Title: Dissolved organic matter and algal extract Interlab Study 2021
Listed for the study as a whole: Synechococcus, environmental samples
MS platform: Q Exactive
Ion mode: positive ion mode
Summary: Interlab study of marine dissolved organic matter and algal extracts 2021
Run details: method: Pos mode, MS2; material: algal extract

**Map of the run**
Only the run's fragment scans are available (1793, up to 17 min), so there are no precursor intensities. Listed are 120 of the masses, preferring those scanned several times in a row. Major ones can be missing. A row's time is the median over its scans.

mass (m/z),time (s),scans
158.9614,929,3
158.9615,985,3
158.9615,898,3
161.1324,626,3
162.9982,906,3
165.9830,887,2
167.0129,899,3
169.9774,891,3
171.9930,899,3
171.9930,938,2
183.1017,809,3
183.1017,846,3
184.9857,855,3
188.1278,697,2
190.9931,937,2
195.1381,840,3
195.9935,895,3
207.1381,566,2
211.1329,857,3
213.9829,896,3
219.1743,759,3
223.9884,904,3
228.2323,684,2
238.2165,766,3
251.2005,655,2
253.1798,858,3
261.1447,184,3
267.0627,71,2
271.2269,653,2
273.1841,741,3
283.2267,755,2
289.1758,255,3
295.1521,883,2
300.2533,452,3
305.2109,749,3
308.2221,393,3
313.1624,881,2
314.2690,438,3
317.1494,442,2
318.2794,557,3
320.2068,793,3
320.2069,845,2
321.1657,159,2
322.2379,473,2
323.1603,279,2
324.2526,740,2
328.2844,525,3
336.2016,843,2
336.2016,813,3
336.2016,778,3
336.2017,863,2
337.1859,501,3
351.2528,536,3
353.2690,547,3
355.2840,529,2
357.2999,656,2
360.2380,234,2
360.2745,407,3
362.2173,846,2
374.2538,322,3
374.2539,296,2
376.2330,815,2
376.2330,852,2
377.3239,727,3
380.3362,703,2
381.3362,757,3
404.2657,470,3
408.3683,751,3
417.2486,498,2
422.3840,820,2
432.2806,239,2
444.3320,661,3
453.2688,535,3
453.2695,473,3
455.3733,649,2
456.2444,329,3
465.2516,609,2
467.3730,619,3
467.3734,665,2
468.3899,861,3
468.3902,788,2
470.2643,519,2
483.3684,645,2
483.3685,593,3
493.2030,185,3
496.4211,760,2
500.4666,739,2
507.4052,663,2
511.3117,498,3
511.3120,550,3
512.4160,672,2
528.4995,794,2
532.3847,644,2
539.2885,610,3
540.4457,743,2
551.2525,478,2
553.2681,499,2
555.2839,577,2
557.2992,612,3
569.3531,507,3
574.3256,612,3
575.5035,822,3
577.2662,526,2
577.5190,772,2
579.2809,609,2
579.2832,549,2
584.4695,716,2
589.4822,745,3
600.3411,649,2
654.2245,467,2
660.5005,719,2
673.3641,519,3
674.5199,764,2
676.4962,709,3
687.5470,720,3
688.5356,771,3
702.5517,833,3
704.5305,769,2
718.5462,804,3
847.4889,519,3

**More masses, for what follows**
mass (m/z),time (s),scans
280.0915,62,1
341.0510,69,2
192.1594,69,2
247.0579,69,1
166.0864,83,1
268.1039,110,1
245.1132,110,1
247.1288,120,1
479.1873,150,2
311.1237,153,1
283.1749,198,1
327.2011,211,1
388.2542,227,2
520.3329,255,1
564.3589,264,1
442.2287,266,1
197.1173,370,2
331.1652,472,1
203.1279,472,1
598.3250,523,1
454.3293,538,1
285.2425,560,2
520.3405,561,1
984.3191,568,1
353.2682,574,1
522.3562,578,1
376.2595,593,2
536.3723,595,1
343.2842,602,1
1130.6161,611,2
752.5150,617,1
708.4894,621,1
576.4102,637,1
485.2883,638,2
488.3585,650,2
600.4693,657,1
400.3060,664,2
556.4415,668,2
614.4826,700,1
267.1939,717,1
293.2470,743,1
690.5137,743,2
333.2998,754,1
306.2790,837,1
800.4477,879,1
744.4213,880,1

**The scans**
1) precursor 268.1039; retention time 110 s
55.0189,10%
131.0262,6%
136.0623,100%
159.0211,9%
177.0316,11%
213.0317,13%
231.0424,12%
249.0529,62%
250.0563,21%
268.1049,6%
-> Tentatively Adenosine, Nc1ncnc2c1ncn2C1OC(CO)C(O)C1O or a related isomer (C10H13N5O4, [M+H]+).
Structure candidates for C10H13N5O4 [M+H]+, most likely first: Adenosine, Nc1ncnc2c1ncn2C1OC(CO)C(O)C1O, p=39%; 2-(hydroxymethyl)-5-(2-imino-1H-purin-9-yl)oxolane-3,4-diol, N=c1nc2c(c[nH]1)ncn2C1OC(CO)C(O)C1O, p=9%; 2-(6-aminopurin-9-yl)oxane-3,4,5-triol, Nc1ncnc2c1ncn2C1OCC(O)C(O)C1O, p=5%; other, p=47%
Fragment ions: 55.0189: C3H3O+; 136.0623: C5H6N5+ loss of C5H8O4; 177.0316: C8H5N2O3+ loss of C2H9N3O; 268.1049: C10H14N5O4+ (precursor)

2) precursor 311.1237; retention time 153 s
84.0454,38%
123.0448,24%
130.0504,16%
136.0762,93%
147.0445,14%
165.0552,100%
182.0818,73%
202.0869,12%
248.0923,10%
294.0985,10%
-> [M+H]+, C14H18N2O6, NC(CCC(=O)NC(Cc1ccc(O)cc1)C(=O)O)C(=O)O, Glutamyltyrosine [level 2].
Fragment ions: 84.0454: C4H6NO+; 123.0448: C7H7O2+ loss of C7H12N2O4; 130.0504: C5H8NO3+ (piece *C(=O)CCC(N)C(=O)O); 136.0762: C8H10NO+ tyrosine immonium; 147.0445: C9H7O2+ loss of C5H12N2O4; 165.0552: C9H9O3+ (piece *C(Cc1ccc(O)cc1)C(=O)O); 182.0818: C9H12NO3+ (piece *NC(Cc1ccc(O)cc1)C(=O)O); 202.0869: C12H12NO2+ loss of C2H7NO4; 248.0923: C13H14NO4+ loss of CH5NO2; 294.0985: C14H16NO6+ loss of NH3

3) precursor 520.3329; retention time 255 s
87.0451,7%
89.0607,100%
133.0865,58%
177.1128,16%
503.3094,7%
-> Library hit: undecaethylene glycol; C22H46O12; [M+NH4]+; O(CCOCCO)CCOCCOCCOCCOCCOCCOCCOCCOCCO.
Fragment ions: 87.0451: C4H7O2+; 89.0607: C4H9O2+ (piece *CCOCCO); 177.1128: C8H17O4+ (piece *CCOCCOCCOCCO); 503.3094: C22H47O12+ loss of NH3

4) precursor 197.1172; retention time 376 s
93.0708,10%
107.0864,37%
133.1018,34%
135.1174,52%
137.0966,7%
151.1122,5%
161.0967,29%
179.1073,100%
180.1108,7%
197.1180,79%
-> C11H16O3, seen as [M+H]+. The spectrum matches Loliolide, CC1(C)CC(O)CC2(C)OC(=O)C=C12 (MSI level 2).
Fragment ions: 93.0708: C7H9+ loss of C4H8O3; 107.0864: C8H11+ loss of C3H6O3; 151.1122: C10H15O+ loss of CH2O2; 161.0967: C11H13O+ loss of 2 H2O; 179.1073: C11H15O2+ loss of H2O; 197.1180: C11H17O3+ (precursor)

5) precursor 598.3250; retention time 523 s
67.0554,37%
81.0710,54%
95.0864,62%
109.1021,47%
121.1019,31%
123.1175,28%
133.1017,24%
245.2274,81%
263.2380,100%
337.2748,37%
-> A weak lead: SQMG 18:2, C27H48O11S, [M+NH4]+.
Fragment ions: 67.0554: C5H7+; 81.0710: C6H9+; 95.0864: C7H11+; 109.1021: C8H13+; 245.2274: C18H29+; 263.2380: C18H31O+; 337.2748: C21H37O3+

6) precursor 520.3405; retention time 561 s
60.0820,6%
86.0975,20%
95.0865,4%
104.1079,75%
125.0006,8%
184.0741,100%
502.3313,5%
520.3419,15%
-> lysophosphatidylcholine; LPC 18:2; C26H50NO7P; [M+H]+.
Fragment ions: 60.0820: C3H10N+; 86.0975: C5H12N+; 95.0865: C7H11+; 104.1079: C5H14NO+; 125.0006: C2H6O4P+; 184.0741: C5H15NO4P+; 502.3313: C26H49NO6P+ loss of H2O; 520.3419: C26H51NO7P+ (precursor)

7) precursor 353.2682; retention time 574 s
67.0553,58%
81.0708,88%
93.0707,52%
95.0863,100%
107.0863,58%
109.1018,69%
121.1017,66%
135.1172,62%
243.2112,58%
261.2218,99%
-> C21H36O4, seen as [M+H]+: MG 18:3. The chain is known only by its carbons and double bonds.
Fragment ions: 67.0553: C5H7+; 81.0708: C6H9+; 93.0707: C7H9+; 95.0863: C7H11+; 107.0863: C8H11+; 109.1018: C8H13+

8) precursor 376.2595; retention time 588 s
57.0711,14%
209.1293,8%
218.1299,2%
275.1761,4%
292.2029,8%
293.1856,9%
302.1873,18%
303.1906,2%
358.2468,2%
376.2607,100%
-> [M+H]+ of C21H33N3O3, probably CC(C)(C)C(=O)Nc1cc(NC(=O)C(C)(C)C)cc(NC(=O)C(C)(C)C)c1.
Structure candidates for C21H33N3O3 [M+H]+, most likely first: CC(C)(C)C(=O)Nc1cc(NC(=O)C(C)(C)C)cc(NC(=O)C(C)(C)C)c1, p=71%; other, p=29%
Fragment ions: 57.0711: C4H9+ (piece *C(C)(C)C); 209.1293: C11H17N2O2+ loss of C10H17NO; 218.1299: C12H16N3O+ loss of C9H18O2; 275.1761: C16H23N2O2+ (piece *c1cc(NC(=O)C(C)(C)C)cc(NC(=O)C(C)(C)C)c1); 292.2029: C16H26N3O2+ (piece *Nc1cc(NC(=O)C(C)(C)C)cc(NC(=O)C(C)(C)C)c1); 302.1873: C17H24N3O2+ loss of C4H10O; 376.2607: C21H34N3O3+ (precursor)

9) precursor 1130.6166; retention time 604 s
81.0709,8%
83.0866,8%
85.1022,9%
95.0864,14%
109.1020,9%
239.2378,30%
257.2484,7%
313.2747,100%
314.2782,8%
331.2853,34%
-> A weak lead: SQMG 16:0, C25H48O11S, [2M+NH4]+. This ion alone may not settle the call.
Fragment ions: 81.0709: C6H9+; 83.0866: C6H11+; 85.1022: C6H13+; 95.0864: C7H11+; 109.1020: C8H13+; 239.2378: C16H31O+; 257.2484: C16H33O2+; 313.2747: C19H37O3+; 331.2853: C19H39O4+

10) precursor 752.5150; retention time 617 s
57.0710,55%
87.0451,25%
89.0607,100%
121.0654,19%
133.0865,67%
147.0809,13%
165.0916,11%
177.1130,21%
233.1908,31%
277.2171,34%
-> [M+NH4]+ of C38H70O13, probably CC(C)(C)CC(C)(C)c1ccc(OCCOCCOCCOCCOCCOCCOCCOCCOCCOCCOCCOCCO)cc1. Likely class: Benzene and substituted derivatives.
Structure candidates for C38H70O13 [M+NH4]+, most likely first: CC(C)(C)CC(C)(C)c1ccc(OCCOCCOCCOCCOCCOCCOCCOCCOCCOCCOCCOCCO)cc1, p=73%; CCCCCCCCc1ccc(OCCOCCOCCOCCOCCOCCOCCOCCOCCOCCOCCOCCO)cc1, p=4%; other, p=23%
Fragment ions: 57.0710: C4H9+ (piece *C(C)(C)C); 87.0451: C4H7O2+; 89.0607: C4H9O2+ (piece *CCOCCO); 121.0654: C8H9O+; 147.0809: C10H11O+; 165.0916: C10H13O2+; 177.1130: C8H17O4+ (piece *CCOCCOCCOCCO); 233.1908: C16H25O+ (piece *CCOc1ccc(C(C)(C)CC(C)(C)C)cc1); 277.2171: C18H29O2+ (piece *CCOCCOc1ccc(C(C)(C)CC(C)(C)C)cc1)

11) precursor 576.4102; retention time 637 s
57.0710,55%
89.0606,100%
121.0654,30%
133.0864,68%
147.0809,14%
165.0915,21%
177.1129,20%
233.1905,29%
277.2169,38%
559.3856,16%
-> Tentatively Anapoe-X-114, CC(C)(C)CC(C)(C)c1ccc(OCCOCCOCCOCCOCCOCCOCCOCCO)cc1 (C30H54O9, [M+NH4]+).
Structure candidates for C30H54O9 [M+NH4]+, most likely first: Anapoe-X-114, CC(C)(C)CC(C)(C)c1ccc(OCCOCCOCCOCCOCCOCCOCCOCCO)cc1, p=54%; CCCCCCCCc1ccc(OCCOCCOCCOCCOCCOCCOCCOCCO)cc1, p=11%; other, p=35%
Fragment ions: 57.0710: C4H9+; 89.0606: C4H9O2+; 121.0654: C8H9O+; 147.0809: C10H11O+; 165.0915: C10H13O2+; 177.1129: C8H17O4+; 559.3856: C30H55O9+ loss of NH3

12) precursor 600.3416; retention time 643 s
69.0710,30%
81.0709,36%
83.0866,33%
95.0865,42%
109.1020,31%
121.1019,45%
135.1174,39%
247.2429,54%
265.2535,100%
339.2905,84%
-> A weak lead: SQMG 18:1, C27H50O11S, [M+NH4]+.
Fragment ions: 69.0710: C5H9+; 81.0709: C6H9+; 83.0866: C6H11+; 95.0865: C7H11+; 109.1020: C8H13+; 247.2429: C18H31+; 265.2535: C18H33O+; 339.2905: C21H39O3+

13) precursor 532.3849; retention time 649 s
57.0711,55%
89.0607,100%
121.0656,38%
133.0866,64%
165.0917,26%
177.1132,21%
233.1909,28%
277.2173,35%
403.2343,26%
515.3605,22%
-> [M+NH4]+ of C28H50O8, probably CC(C)(C)CC(C)(C)c1ccc(OCCOCCOCCOCCOCCOCCOCCO)cc1. Likely class: Benzene and substituted derivatives.
Structure candidates for C28H50O8 [M+NH4]+, most likely first: CC(C)(C)CC(C)(C)c1ccc(OCCOCCOCCOCCOCCOCCOCCO)cc1, p=74%; other, p=26%
Fragment ions: 57.0711: C4H9+ (piece *C(C)(C)C); 121.0656: C8H9O+; 165.0917: C10H13O2+; 233.1909: C16H25O+ (piece *CCOc1ccc(C(C)(C)CC(C)(C)C)cc1); 277.2173: C18H29O2+ (piece *CCOCCOc1ccc(C(C)(C)CC(C)(C)C)cc1); 403.2343: C20H35O8+ (piece *c1ccc(OCCOCCOCCOCCOCCOCCOCCO)cc1); 515.3605: C28H51O8+ loss of NH3

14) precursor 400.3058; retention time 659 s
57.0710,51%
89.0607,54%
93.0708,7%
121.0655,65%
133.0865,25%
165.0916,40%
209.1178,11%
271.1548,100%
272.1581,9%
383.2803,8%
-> [M+NH4]+ of C22H38O5, probably Triton X-45(n=4), CC(C)(C)CC(C)(C)c1ccc(OCCOCCOCCOCCO)cc1.
Structure candidates for C22H38O5 [M+NH4]+, most likely first: Triton X-45(n=4), CC(C)(C)CC(C)(C)c1ccc(OCCOCCOCCOCCO)cc1, p=79%; other, p=21%
Fragment ions: 57.0710: C4H9+ (piece *C(C)(C)C); 93.0708: C7H9+; 121.0655: C8H9O+; 165.0916: C10H13O2+; 209.1178: C12H17O3+; 271.1548: C14H23O5+ (piece *c1ccc(OCCOCCOCCOCCO)cc1); 383.2803: C22H39O5+ loss of NH3

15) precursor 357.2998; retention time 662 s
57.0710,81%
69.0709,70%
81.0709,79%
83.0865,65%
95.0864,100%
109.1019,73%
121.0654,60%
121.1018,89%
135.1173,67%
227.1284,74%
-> Lipid MG 18:1 (C21H40O4, [M+H]+); chains and positions are not fixed.
Fragment ions: 57.0710: C4H9+; 69.0709: C5H9+; 81.0709: C6H9+; 83.0865: C6H11+; 95.0864: C7H11+; 109.1019: C8H13+; 121.0654: C8H9O+

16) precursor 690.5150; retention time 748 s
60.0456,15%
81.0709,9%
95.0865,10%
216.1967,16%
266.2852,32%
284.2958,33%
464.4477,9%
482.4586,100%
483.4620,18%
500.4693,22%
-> Likely the lipid HexCer 31:1;O4 (C37H71NO10, [M+H]+).
Fragment ions: 60.0456: C2H6NO+; 81.0709: C6H9+; 95.0865: C7H11+; 216.1967: C12H26NO2+; 266.2852: C18H36N+; 284.2958: C18H38NO+; 464.4477: C30H58NO2+; 482.4586: C30H60NO3+; 500.4693: C30H62NO4+ loss of C7H10O6

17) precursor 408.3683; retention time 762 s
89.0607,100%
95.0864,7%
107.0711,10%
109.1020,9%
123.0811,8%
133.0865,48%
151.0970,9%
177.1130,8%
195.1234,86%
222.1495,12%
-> Tentatively 2-[2-[2-(2-tetradecoxyethoxy)ethoxy]ethoxy]ethanol, CCCCCCCCCCCCCCOCCOCCOCCOCCO or a related isomer (C22H46O5, [M+NH4]+).
Fragment ions: 95.0864: C7H11+; 107.0711: C4H11O3+; 109.1020: C8H13+; 151.0970: C6H15O4+; 195.1234: C8H19O5+

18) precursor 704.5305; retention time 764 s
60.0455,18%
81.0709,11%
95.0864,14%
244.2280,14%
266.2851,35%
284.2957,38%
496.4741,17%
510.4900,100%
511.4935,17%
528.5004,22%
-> Tentatively Alpha-Galactouronosylceramide II, CCCCCCCCCCCCCCCC(O)C(COC1OC(C(=O)O)C(O)C(O)C1O)NC(=O)C(O)CCCCCCCCCCCC or a related isomer (C38H73NO10, [M+H]+).
Fragment ions: 60.0455: C2H6NO+; 81.0709: C6H9+; 95.0864: C7H11+; 244.2280: C14H30NO2+; 266.2851: C18H36N+; 284.2957: C18H38NO+; 496.4741: C31H62NO3+; 510.4900: C32H64NO3+ loss of C6H10O7; 528.5004: C32H66NO4+ loss of C6H8O6

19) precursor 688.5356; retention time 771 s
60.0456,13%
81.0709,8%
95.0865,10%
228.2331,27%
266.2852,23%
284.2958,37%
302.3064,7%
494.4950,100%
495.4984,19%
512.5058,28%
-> Likely alpha-glucuronyl ceramide, CCCCCCCCCCCCCCCC(O)C(COC1OC(C(=O)O)C(O)C(O)C1O)NC(=O)CCCCCCCCCCCCC or a close isomer (C38H73NO9, [M+H]+). Likely class: Sphingolipids.
Fragment ions: 60.0456: C2H6NO+; 81.0709: C6H9+; 95.0865: C7H11+; 228.2331: C14H30NO+; 266.2852: C18H36N+; 284.2958: C18H38NO+; 302.3064: C18H40NO2+; 494.4950: C32H64NO2+ loss of C6H10O7; 512.5058: C32H66NO3+ loss of C6H8O6

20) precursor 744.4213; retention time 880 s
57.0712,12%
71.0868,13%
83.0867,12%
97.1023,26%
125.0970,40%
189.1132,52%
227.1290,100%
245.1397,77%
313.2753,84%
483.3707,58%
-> A weak lead: SQDG 25:1;O2, C34H62O14S, [M+NH4]+.
Fragment ions: 57.0712: C4H9+; 71.0868: C5H11+; 83.0867: C6H11+; 97.1023: C7H13+; 189.1132: C9H17O4+; 227.1290: C12H19O4+; 245.1397: C12H21O5+; 313.2753: C19H37O3+

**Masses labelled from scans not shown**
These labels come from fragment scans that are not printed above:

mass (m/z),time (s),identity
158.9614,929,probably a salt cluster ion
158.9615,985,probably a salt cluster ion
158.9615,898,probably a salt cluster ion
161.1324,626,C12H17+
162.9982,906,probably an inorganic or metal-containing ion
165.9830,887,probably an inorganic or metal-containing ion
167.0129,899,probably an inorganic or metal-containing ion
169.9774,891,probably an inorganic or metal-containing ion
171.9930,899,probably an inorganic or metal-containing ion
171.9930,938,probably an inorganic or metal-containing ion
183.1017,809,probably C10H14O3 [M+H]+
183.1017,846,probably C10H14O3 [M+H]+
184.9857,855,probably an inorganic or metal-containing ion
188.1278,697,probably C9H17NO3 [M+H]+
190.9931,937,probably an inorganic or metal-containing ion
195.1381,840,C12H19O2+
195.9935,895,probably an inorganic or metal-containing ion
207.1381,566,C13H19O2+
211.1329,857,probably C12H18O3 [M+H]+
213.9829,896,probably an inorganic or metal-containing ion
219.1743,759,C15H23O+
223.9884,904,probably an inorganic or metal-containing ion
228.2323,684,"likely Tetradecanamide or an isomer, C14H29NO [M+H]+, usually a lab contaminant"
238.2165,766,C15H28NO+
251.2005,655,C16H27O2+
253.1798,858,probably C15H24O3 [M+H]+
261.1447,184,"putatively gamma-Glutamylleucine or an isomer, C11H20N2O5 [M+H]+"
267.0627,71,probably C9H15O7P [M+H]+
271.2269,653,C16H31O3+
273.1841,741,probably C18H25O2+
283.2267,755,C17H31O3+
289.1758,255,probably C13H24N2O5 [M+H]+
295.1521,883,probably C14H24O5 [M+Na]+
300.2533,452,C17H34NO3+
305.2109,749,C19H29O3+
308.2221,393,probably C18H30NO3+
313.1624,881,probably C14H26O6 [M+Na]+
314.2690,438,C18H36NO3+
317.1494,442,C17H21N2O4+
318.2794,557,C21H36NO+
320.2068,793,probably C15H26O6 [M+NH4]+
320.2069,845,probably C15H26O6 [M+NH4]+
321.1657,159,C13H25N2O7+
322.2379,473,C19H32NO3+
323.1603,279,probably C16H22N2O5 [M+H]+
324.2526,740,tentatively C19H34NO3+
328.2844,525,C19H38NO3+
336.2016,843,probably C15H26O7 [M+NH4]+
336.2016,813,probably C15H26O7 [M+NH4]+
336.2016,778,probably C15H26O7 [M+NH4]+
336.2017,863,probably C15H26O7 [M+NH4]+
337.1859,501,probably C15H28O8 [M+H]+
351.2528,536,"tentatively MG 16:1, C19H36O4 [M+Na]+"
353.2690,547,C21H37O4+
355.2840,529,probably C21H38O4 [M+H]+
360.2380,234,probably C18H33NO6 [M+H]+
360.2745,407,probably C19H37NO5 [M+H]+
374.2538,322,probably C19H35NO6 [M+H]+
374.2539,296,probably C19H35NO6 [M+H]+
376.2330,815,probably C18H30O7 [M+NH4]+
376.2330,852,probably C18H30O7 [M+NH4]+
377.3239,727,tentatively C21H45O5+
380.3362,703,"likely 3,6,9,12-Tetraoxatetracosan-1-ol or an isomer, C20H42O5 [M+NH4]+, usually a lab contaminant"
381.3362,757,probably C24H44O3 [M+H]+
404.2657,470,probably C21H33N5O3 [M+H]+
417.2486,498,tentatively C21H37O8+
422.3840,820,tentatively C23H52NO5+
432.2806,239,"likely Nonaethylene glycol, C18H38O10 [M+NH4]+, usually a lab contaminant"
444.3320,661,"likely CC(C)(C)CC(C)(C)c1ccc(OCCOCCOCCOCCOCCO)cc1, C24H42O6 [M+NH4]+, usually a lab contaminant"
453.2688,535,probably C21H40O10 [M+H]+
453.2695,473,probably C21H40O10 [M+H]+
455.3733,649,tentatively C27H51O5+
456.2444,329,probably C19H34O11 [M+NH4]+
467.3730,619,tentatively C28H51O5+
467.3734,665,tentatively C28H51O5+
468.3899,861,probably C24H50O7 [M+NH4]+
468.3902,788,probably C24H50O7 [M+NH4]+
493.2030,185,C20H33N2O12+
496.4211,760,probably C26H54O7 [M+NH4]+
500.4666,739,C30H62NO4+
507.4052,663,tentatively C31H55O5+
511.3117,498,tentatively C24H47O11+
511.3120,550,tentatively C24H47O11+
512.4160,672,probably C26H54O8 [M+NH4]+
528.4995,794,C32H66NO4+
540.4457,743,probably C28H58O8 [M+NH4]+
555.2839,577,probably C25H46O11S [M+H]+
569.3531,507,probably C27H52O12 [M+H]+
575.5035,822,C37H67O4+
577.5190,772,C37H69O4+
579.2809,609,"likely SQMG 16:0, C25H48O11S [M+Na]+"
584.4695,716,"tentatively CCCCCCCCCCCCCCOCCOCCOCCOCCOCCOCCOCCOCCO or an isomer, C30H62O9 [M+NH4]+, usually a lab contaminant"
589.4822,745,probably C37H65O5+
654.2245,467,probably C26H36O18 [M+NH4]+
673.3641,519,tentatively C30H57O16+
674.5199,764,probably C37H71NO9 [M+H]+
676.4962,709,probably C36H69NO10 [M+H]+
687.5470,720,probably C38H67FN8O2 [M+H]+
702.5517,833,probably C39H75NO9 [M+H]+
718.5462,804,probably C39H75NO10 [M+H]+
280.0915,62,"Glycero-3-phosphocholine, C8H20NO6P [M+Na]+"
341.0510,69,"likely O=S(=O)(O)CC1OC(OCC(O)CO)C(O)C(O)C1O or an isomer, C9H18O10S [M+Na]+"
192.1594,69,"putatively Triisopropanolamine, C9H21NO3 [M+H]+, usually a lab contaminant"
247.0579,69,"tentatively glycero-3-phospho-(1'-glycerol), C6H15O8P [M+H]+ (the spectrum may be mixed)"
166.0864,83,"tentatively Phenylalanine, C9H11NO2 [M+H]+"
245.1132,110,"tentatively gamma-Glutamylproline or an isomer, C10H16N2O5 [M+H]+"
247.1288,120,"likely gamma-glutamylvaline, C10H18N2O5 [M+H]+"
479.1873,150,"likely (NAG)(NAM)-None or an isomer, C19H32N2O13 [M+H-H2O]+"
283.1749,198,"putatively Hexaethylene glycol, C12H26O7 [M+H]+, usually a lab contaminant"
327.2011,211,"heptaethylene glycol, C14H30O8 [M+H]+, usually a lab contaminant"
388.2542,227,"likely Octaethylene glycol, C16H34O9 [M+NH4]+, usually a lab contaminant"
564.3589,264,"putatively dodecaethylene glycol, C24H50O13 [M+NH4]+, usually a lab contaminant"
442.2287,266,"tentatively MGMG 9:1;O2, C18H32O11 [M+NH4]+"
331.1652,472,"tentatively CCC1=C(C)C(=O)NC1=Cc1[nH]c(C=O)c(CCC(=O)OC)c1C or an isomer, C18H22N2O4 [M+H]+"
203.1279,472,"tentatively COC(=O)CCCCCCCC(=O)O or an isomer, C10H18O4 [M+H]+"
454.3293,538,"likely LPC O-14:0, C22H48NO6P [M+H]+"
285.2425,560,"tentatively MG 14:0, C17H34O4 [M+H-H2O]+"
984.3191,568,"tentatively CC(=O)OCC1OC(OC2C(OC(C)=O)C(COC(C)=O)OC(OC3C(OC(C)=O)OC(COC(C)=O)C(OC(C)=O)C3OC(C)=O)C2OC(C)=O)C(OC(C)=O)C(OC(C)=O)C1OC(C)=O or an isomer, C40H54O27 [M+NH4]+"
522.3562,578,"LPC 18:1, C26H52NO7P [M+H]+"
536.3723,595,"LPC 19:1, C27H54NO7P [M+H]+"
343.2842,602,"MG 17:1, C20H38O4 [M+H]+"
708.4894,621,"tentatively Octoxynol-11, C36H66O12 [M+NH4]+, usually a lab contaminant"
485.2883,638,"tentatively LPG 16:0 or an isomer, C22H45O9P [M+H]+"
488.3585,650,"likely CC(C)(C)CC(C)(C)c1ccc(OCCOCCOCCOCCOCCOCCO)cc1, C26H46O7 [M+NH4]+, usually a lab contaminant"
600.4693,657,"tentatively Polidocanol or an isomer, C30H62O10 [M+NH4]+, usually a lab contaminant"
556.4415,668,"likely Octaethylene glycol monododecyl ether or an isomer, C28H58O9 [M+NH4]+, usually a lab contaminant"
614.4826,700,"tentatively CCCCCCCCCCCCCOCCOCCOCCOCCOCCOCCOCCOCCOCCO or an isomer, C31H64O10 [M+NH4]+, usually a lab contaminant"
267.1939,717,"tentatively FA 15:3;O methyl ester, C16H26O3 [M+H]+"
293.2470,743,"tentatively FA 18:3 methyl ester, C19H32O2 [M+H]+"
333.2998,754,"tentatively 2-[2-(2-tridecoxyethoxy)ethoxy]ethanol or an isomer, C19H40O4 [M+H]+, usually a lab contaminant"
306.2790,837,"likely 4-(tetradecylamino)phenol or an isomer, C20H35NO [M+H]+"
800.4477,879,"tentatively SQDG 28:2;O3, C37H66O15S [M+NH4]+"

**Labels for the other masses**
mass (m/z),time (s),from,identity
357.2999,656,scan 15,"MG 18:1, C21H40O4 [M+H]+"
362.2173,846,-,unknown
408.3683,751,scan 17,"tentatively 2-[2-[2-(2-tetradecoxyethoxy)ethoxy]ethoxy]ethanol or an isomer, C22H46O5 [M+NH4]+, usually a lab contaminant"
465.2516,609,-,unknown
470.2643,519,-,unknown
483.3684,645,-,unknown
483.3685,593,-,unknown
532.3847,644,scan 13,"likely CC(C)(C)CC(C)(C)c1ccc(OCCOCCOCCOCCOCCOCCOCCO)cc1, C28H50O8 [M+NH4]+, usually a lab contaminant"
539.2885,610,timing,probably [M+H-H2O]+ of the molecule that gives 1130.6161 (tentatively SQMG 16:0)
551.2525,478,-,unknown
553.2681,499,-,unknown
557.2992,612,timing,probably [M+H]+ of the molecule that gives 579.2809 (likely SQMG 16:0)
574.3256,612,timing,probably [M+NH4]+ of the molecule that gives 579.2809 (likely SQMG 16:0)
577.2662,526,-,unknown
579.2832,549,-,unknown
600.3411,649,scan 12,"tentatively SQMG 18:1, C27H50O11S [M+NH4]+"
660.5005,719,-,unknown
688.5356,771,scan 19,"likely alpha-glucuronyl ceramide or an isomer, C38H73NO9 [M+H]+"
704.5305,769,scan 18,"tentatively Alpha-Galactouronosylceramide II or an isomer, C38H73NO10 [M+H]+"
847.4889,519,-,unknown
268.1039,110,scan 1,"tentatively Adenosine or an isomer, C10H13N5O4 [M+H]+"
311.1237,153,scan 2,"putatively Glutamyltyrosine, C14H18N2O6 [M+H]+"
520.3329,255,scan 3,"putatively undecaethylene glycol, C22H46O12 [M+NH4]+, usually a lab contaminant"
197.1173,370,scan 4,"putatively Loliolide, C11H16O3 [M+H]+"
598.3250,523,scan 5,"tentatively SQMG 18:2, C27H48O11S [M+NH4]+"
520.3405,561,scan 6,"LPC 18:2, C26H50NO7P [M+H]+"
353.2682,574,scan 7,"putatively MG 18:3, C21H36O4 [M+H]+"
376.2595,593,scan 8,"likely CC(C)(C)C(=O)Nc1cc(NC(=O)C(C)(C)C)cc(NC(=O)C(C)(C)C)c1, C21H33N3O3 [M+H]+, usually a lab contaminant"
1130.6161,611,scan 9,"tentatively SQMG 16:0, C25H48O11S [2M+NH4]+"
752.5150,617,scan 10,"likely CC(C)(C)CC(C)(C)c1ccc(OCCOCCOCCOCCOCCOCCOCCOCCOCCOCCOCCOCCO)cc1, C38H70O13 [M+NH4]+, usually a lab contaminant"
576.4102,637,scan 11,"tentatively Anapoe-X-114, C30H54O9 [M+NH4]+, usually a lab contaminant"
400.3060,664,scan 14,"likely Triton X-45(n=4), C22H38O5 [M+NH4]+, usually a lab contaminant"
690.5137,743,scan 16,"likely HexCer 31:1;O4, C37H71NO10 [M+H]+"
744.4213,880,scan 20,"tentatively SQDG 25:1;O2, C34H62O14S [M+NH4]+"

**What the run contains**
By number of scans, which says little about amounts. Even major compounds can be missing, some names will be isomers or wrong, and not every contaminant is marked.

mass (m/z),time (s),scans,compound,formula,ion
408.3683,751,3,"tentatively 2-[2-[2-(2-tetradecoxyethoxy)ethoxy]ethoxy]ethanol or an isomer, usually a lab contaminant",C22H46O5,[M+NH4]+
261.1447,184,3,putatively gamma-Glutamylleucine or an isomer,C11H20N2O5,[M+H]+
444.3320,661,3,"likely CC(C)(C)CC(C)(C)c1ccc(OCCOCCOCCOCCOCCO)cc1, usually a lab contaminant",C24H42O6,[M+NH4]+
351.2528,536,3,tentatively MG 16:1,C19H36O4,[M+Na]+
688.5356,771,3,likely alpha-glucuronyl ceramide or an isomer,C38H73NO9,[M+H]+
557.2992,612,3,likely SQMG 16:0,C25H48O11S,probably [M+H]+
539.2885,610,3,tentatively SQMG 16:0,C25H48O11S,probably [M+H-H2O]+
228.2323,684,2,"likely Tetradecanamide or an isomer, usually a lab contaminant",C14H29NO,[M+H]+
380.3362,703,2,"likely 3,6,9,12-Tetraoxatetracosan-1-ol or an isomer, usually a lab contaminant",C20H42O5,[M+NH4]+
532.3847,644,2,"likely CC(C)(C)CC(C)(C)c1ccc(OCCOCCOCCOCCOCCOCCOCCO)cc1, usually a lab contaminant",C28H50O8,[M+NH4]+
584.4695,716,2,"tentatively CCCCCCCCCCCCCCOCCOCCOCCOCCOCCOCCOCCOCCO or an isomer, usually a lab contaminant",C30H62O9,[M+NH4]+
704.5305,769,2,tentatively Alpha-Galactouronosylceramide II or an isomer,C38H73NO10,[M+H]+
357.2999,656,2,MG 18:1,C21H40O4,[M+H]+
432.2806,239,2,"likely Nonaethylene glycol, usually a lab contaminant",C18H38O10,[M+NH4]+
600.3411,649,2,tentatively SQMG 18:1,C27H50O11S,[M+NH4]+
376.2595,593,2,"likely CC(C)(C)C(=O)Nc1cc(NC(=O)C(C)(C)C)cc(NC(=O)C(C)(C)C)c1, usually a lab contaminant",C21H33N3O3,[M+H]+
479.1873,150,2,likely (NAG)(NAM)-None or an isomer,C19H32N2O13,[M+H-H2O]+
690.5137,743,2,likely HexCer 31:1;O4,C37H71NO10,[M+H]+
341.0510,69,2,likely O=S(=O)(O)CC1OC(OCC(O)CO)C(O)C(O)C1O or an isomer,C9H18O10S,[M+Na]+
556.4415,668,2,"likely Octaethylene glycol monododecyl ether or an isomer, usually a lab contaminant",C28H58O9,[M+NH4]+
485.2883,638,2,tentatively LPG 16:0 or an isomer,C22H45O9P,[M+H]+
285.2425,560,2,tentatively MG 14:0,C17H34O4,[M+H-H2O]+
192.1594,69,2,"putatively Triisopropanolamine, usually a lab contaminant",C9H21NO3,[M+H]+
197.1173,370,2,putatively Loliolide,C11H16O3,[M+H]+
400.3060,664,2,"likely Triton X-45(n=4), usually a lab contaminant",C22H38O5,[M+NH4]+
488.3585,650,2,"likely CC(C)(C)CC(C)(C)c1ccc(OCCOCCOCCOCCOCCOCCO)cc1, usually a lab contaminant",C26H46O7,[M+NH4]+
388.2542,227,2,"likely Octaethylene glycol, usually a lab contaminant",C16H34O9,[M+NH4]+
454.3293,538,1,likely LPC O-14:0,C22H48NO6P,[M+H]+
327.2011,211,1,"heptaethylene glycol, usually a lab contaminant",C14H30O8,[M+H]+
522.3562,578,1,LPC 18:1,C26H52NO7P,[M+H]+
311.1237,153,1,putatively Glutamyltyrosine,C14H18N2O6,[M+H]+
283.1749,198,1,"putatively Hexaethylene glycol, usually a lab contaminant",C12H26O7,[M+H]+
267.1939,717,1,tentatively FA 15:3;O methyl ester,C16H26O3,[M+H]+
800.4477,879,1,tentatively SQDG 28:2;O3,C37H66O15S,[M+NH4]+
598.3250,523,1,tentatively SQMG 18:2,C27H48O11S,[M+NH4]+
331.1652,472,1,tentatively CCC1=C(C)C(=O)NC1=Cc1[nH]c(C=O)c(CCC(=O)OC)c1C or an isomer,C18H22N2O4,[M+H]+
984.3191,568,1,tentatively CC(=O)OCC1OC(OC2C(OC(C)=O)C(COC(C)=O)OC(OC3C(OC(C)=O)OC(COC(C)=O)C(OC(C)=O)C3OC(C)=O)C2OC(C)=O)C(OC(C)=O)C(OC(C)=O)C1OC(C)=O or an isomer,C40H54O27,[M+NH4]+
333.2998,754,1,"tentatively 2-[2-(2-tridecoxyethoxy)ethoxy]ethanol or an isomer, usually a lab contaminant",C19H40O4,[M+H]+
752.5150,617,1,"likely CC(C)(C)CC(C)(C)c1ccc(OCCOCCOCCOCCOCCOCCOCCOCCOCCOCCOCCOCCO)cc1, usually a lab contaminant",C38H70O13,[M+NH4]+
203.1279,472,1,tentatively COC(=O)CCCCCCCC(=O)O or an isomer,C10H18O4,[M+H]+
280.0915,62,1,Glycero-3-phosphocholine,C8H20NO6P,[M+Na]+
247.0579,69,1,tentatively glycero-3-phospho-(1'-glycerol) (the spectrum may be mixed),C6H15O8P,[M+H]+
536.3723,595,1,LPC 19:1,C27H54NO7P,[M+H]+
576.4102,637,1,"tentatively Anapoe-X-114, usually a lab contaminant",C30H54O9,[M+NH4]+
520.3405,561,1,LPC 18:2,C26H50NO7P,[M+H]+
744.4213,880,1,tentatively SQDG 25:1;O2,C34H62O14S,[M+NH4]+
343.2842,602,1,MG 17:1,C20H38O4,[M+H]+
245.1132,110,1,tentatively gamma-Glutamylproline or an isomer,C10H16N2O5,[M+H]+
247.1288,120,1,likely gamma-glutamylvaline,C10H18N2O5,[M+H]+
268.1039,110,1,tentatively Adenosine or an isomer,C10H13N5O4,[M+H]+
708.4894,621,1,"tentatively Octoxynol-11, usually a lab contaminant",C36H66O12,[M+NH4]+
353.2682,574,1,putatively MG 18:3,C21H36O4,[M+H]+
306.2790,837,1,likely 4-(tetradecylamino)phenol or an isomer,C20H35NO,[M+H]+
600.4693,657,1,"tentatively Polidocanol or an isomer, usually a lab contaminant",C30H62O10,[M+NH4]+
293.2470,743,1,tentatively FA 18:3 methyl ester,C19H32O2,[M+H]+
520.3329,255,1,"putatively undecaethylene glycol, usually a lab contaminant",C22H46O12,[M+NH4]+
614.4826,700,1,"tentatively CCCCCCCCCCCCCOCCOCCOCCOCCOCCOCCOCCOCCOCCO or an isomer, usually a lab contaminant",C31H64O10,[M+NH4]+
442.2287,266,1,tentatively MGMG 9:1;O2,C18H32O11,[M+NH4]+
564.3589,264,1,"putatively dodecaethylene glycol, usually a lab contaminant",C24H50O13,[M+NH4]+
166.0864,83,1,tentatively Phenylalanine,C9H11NO2,[M+H]+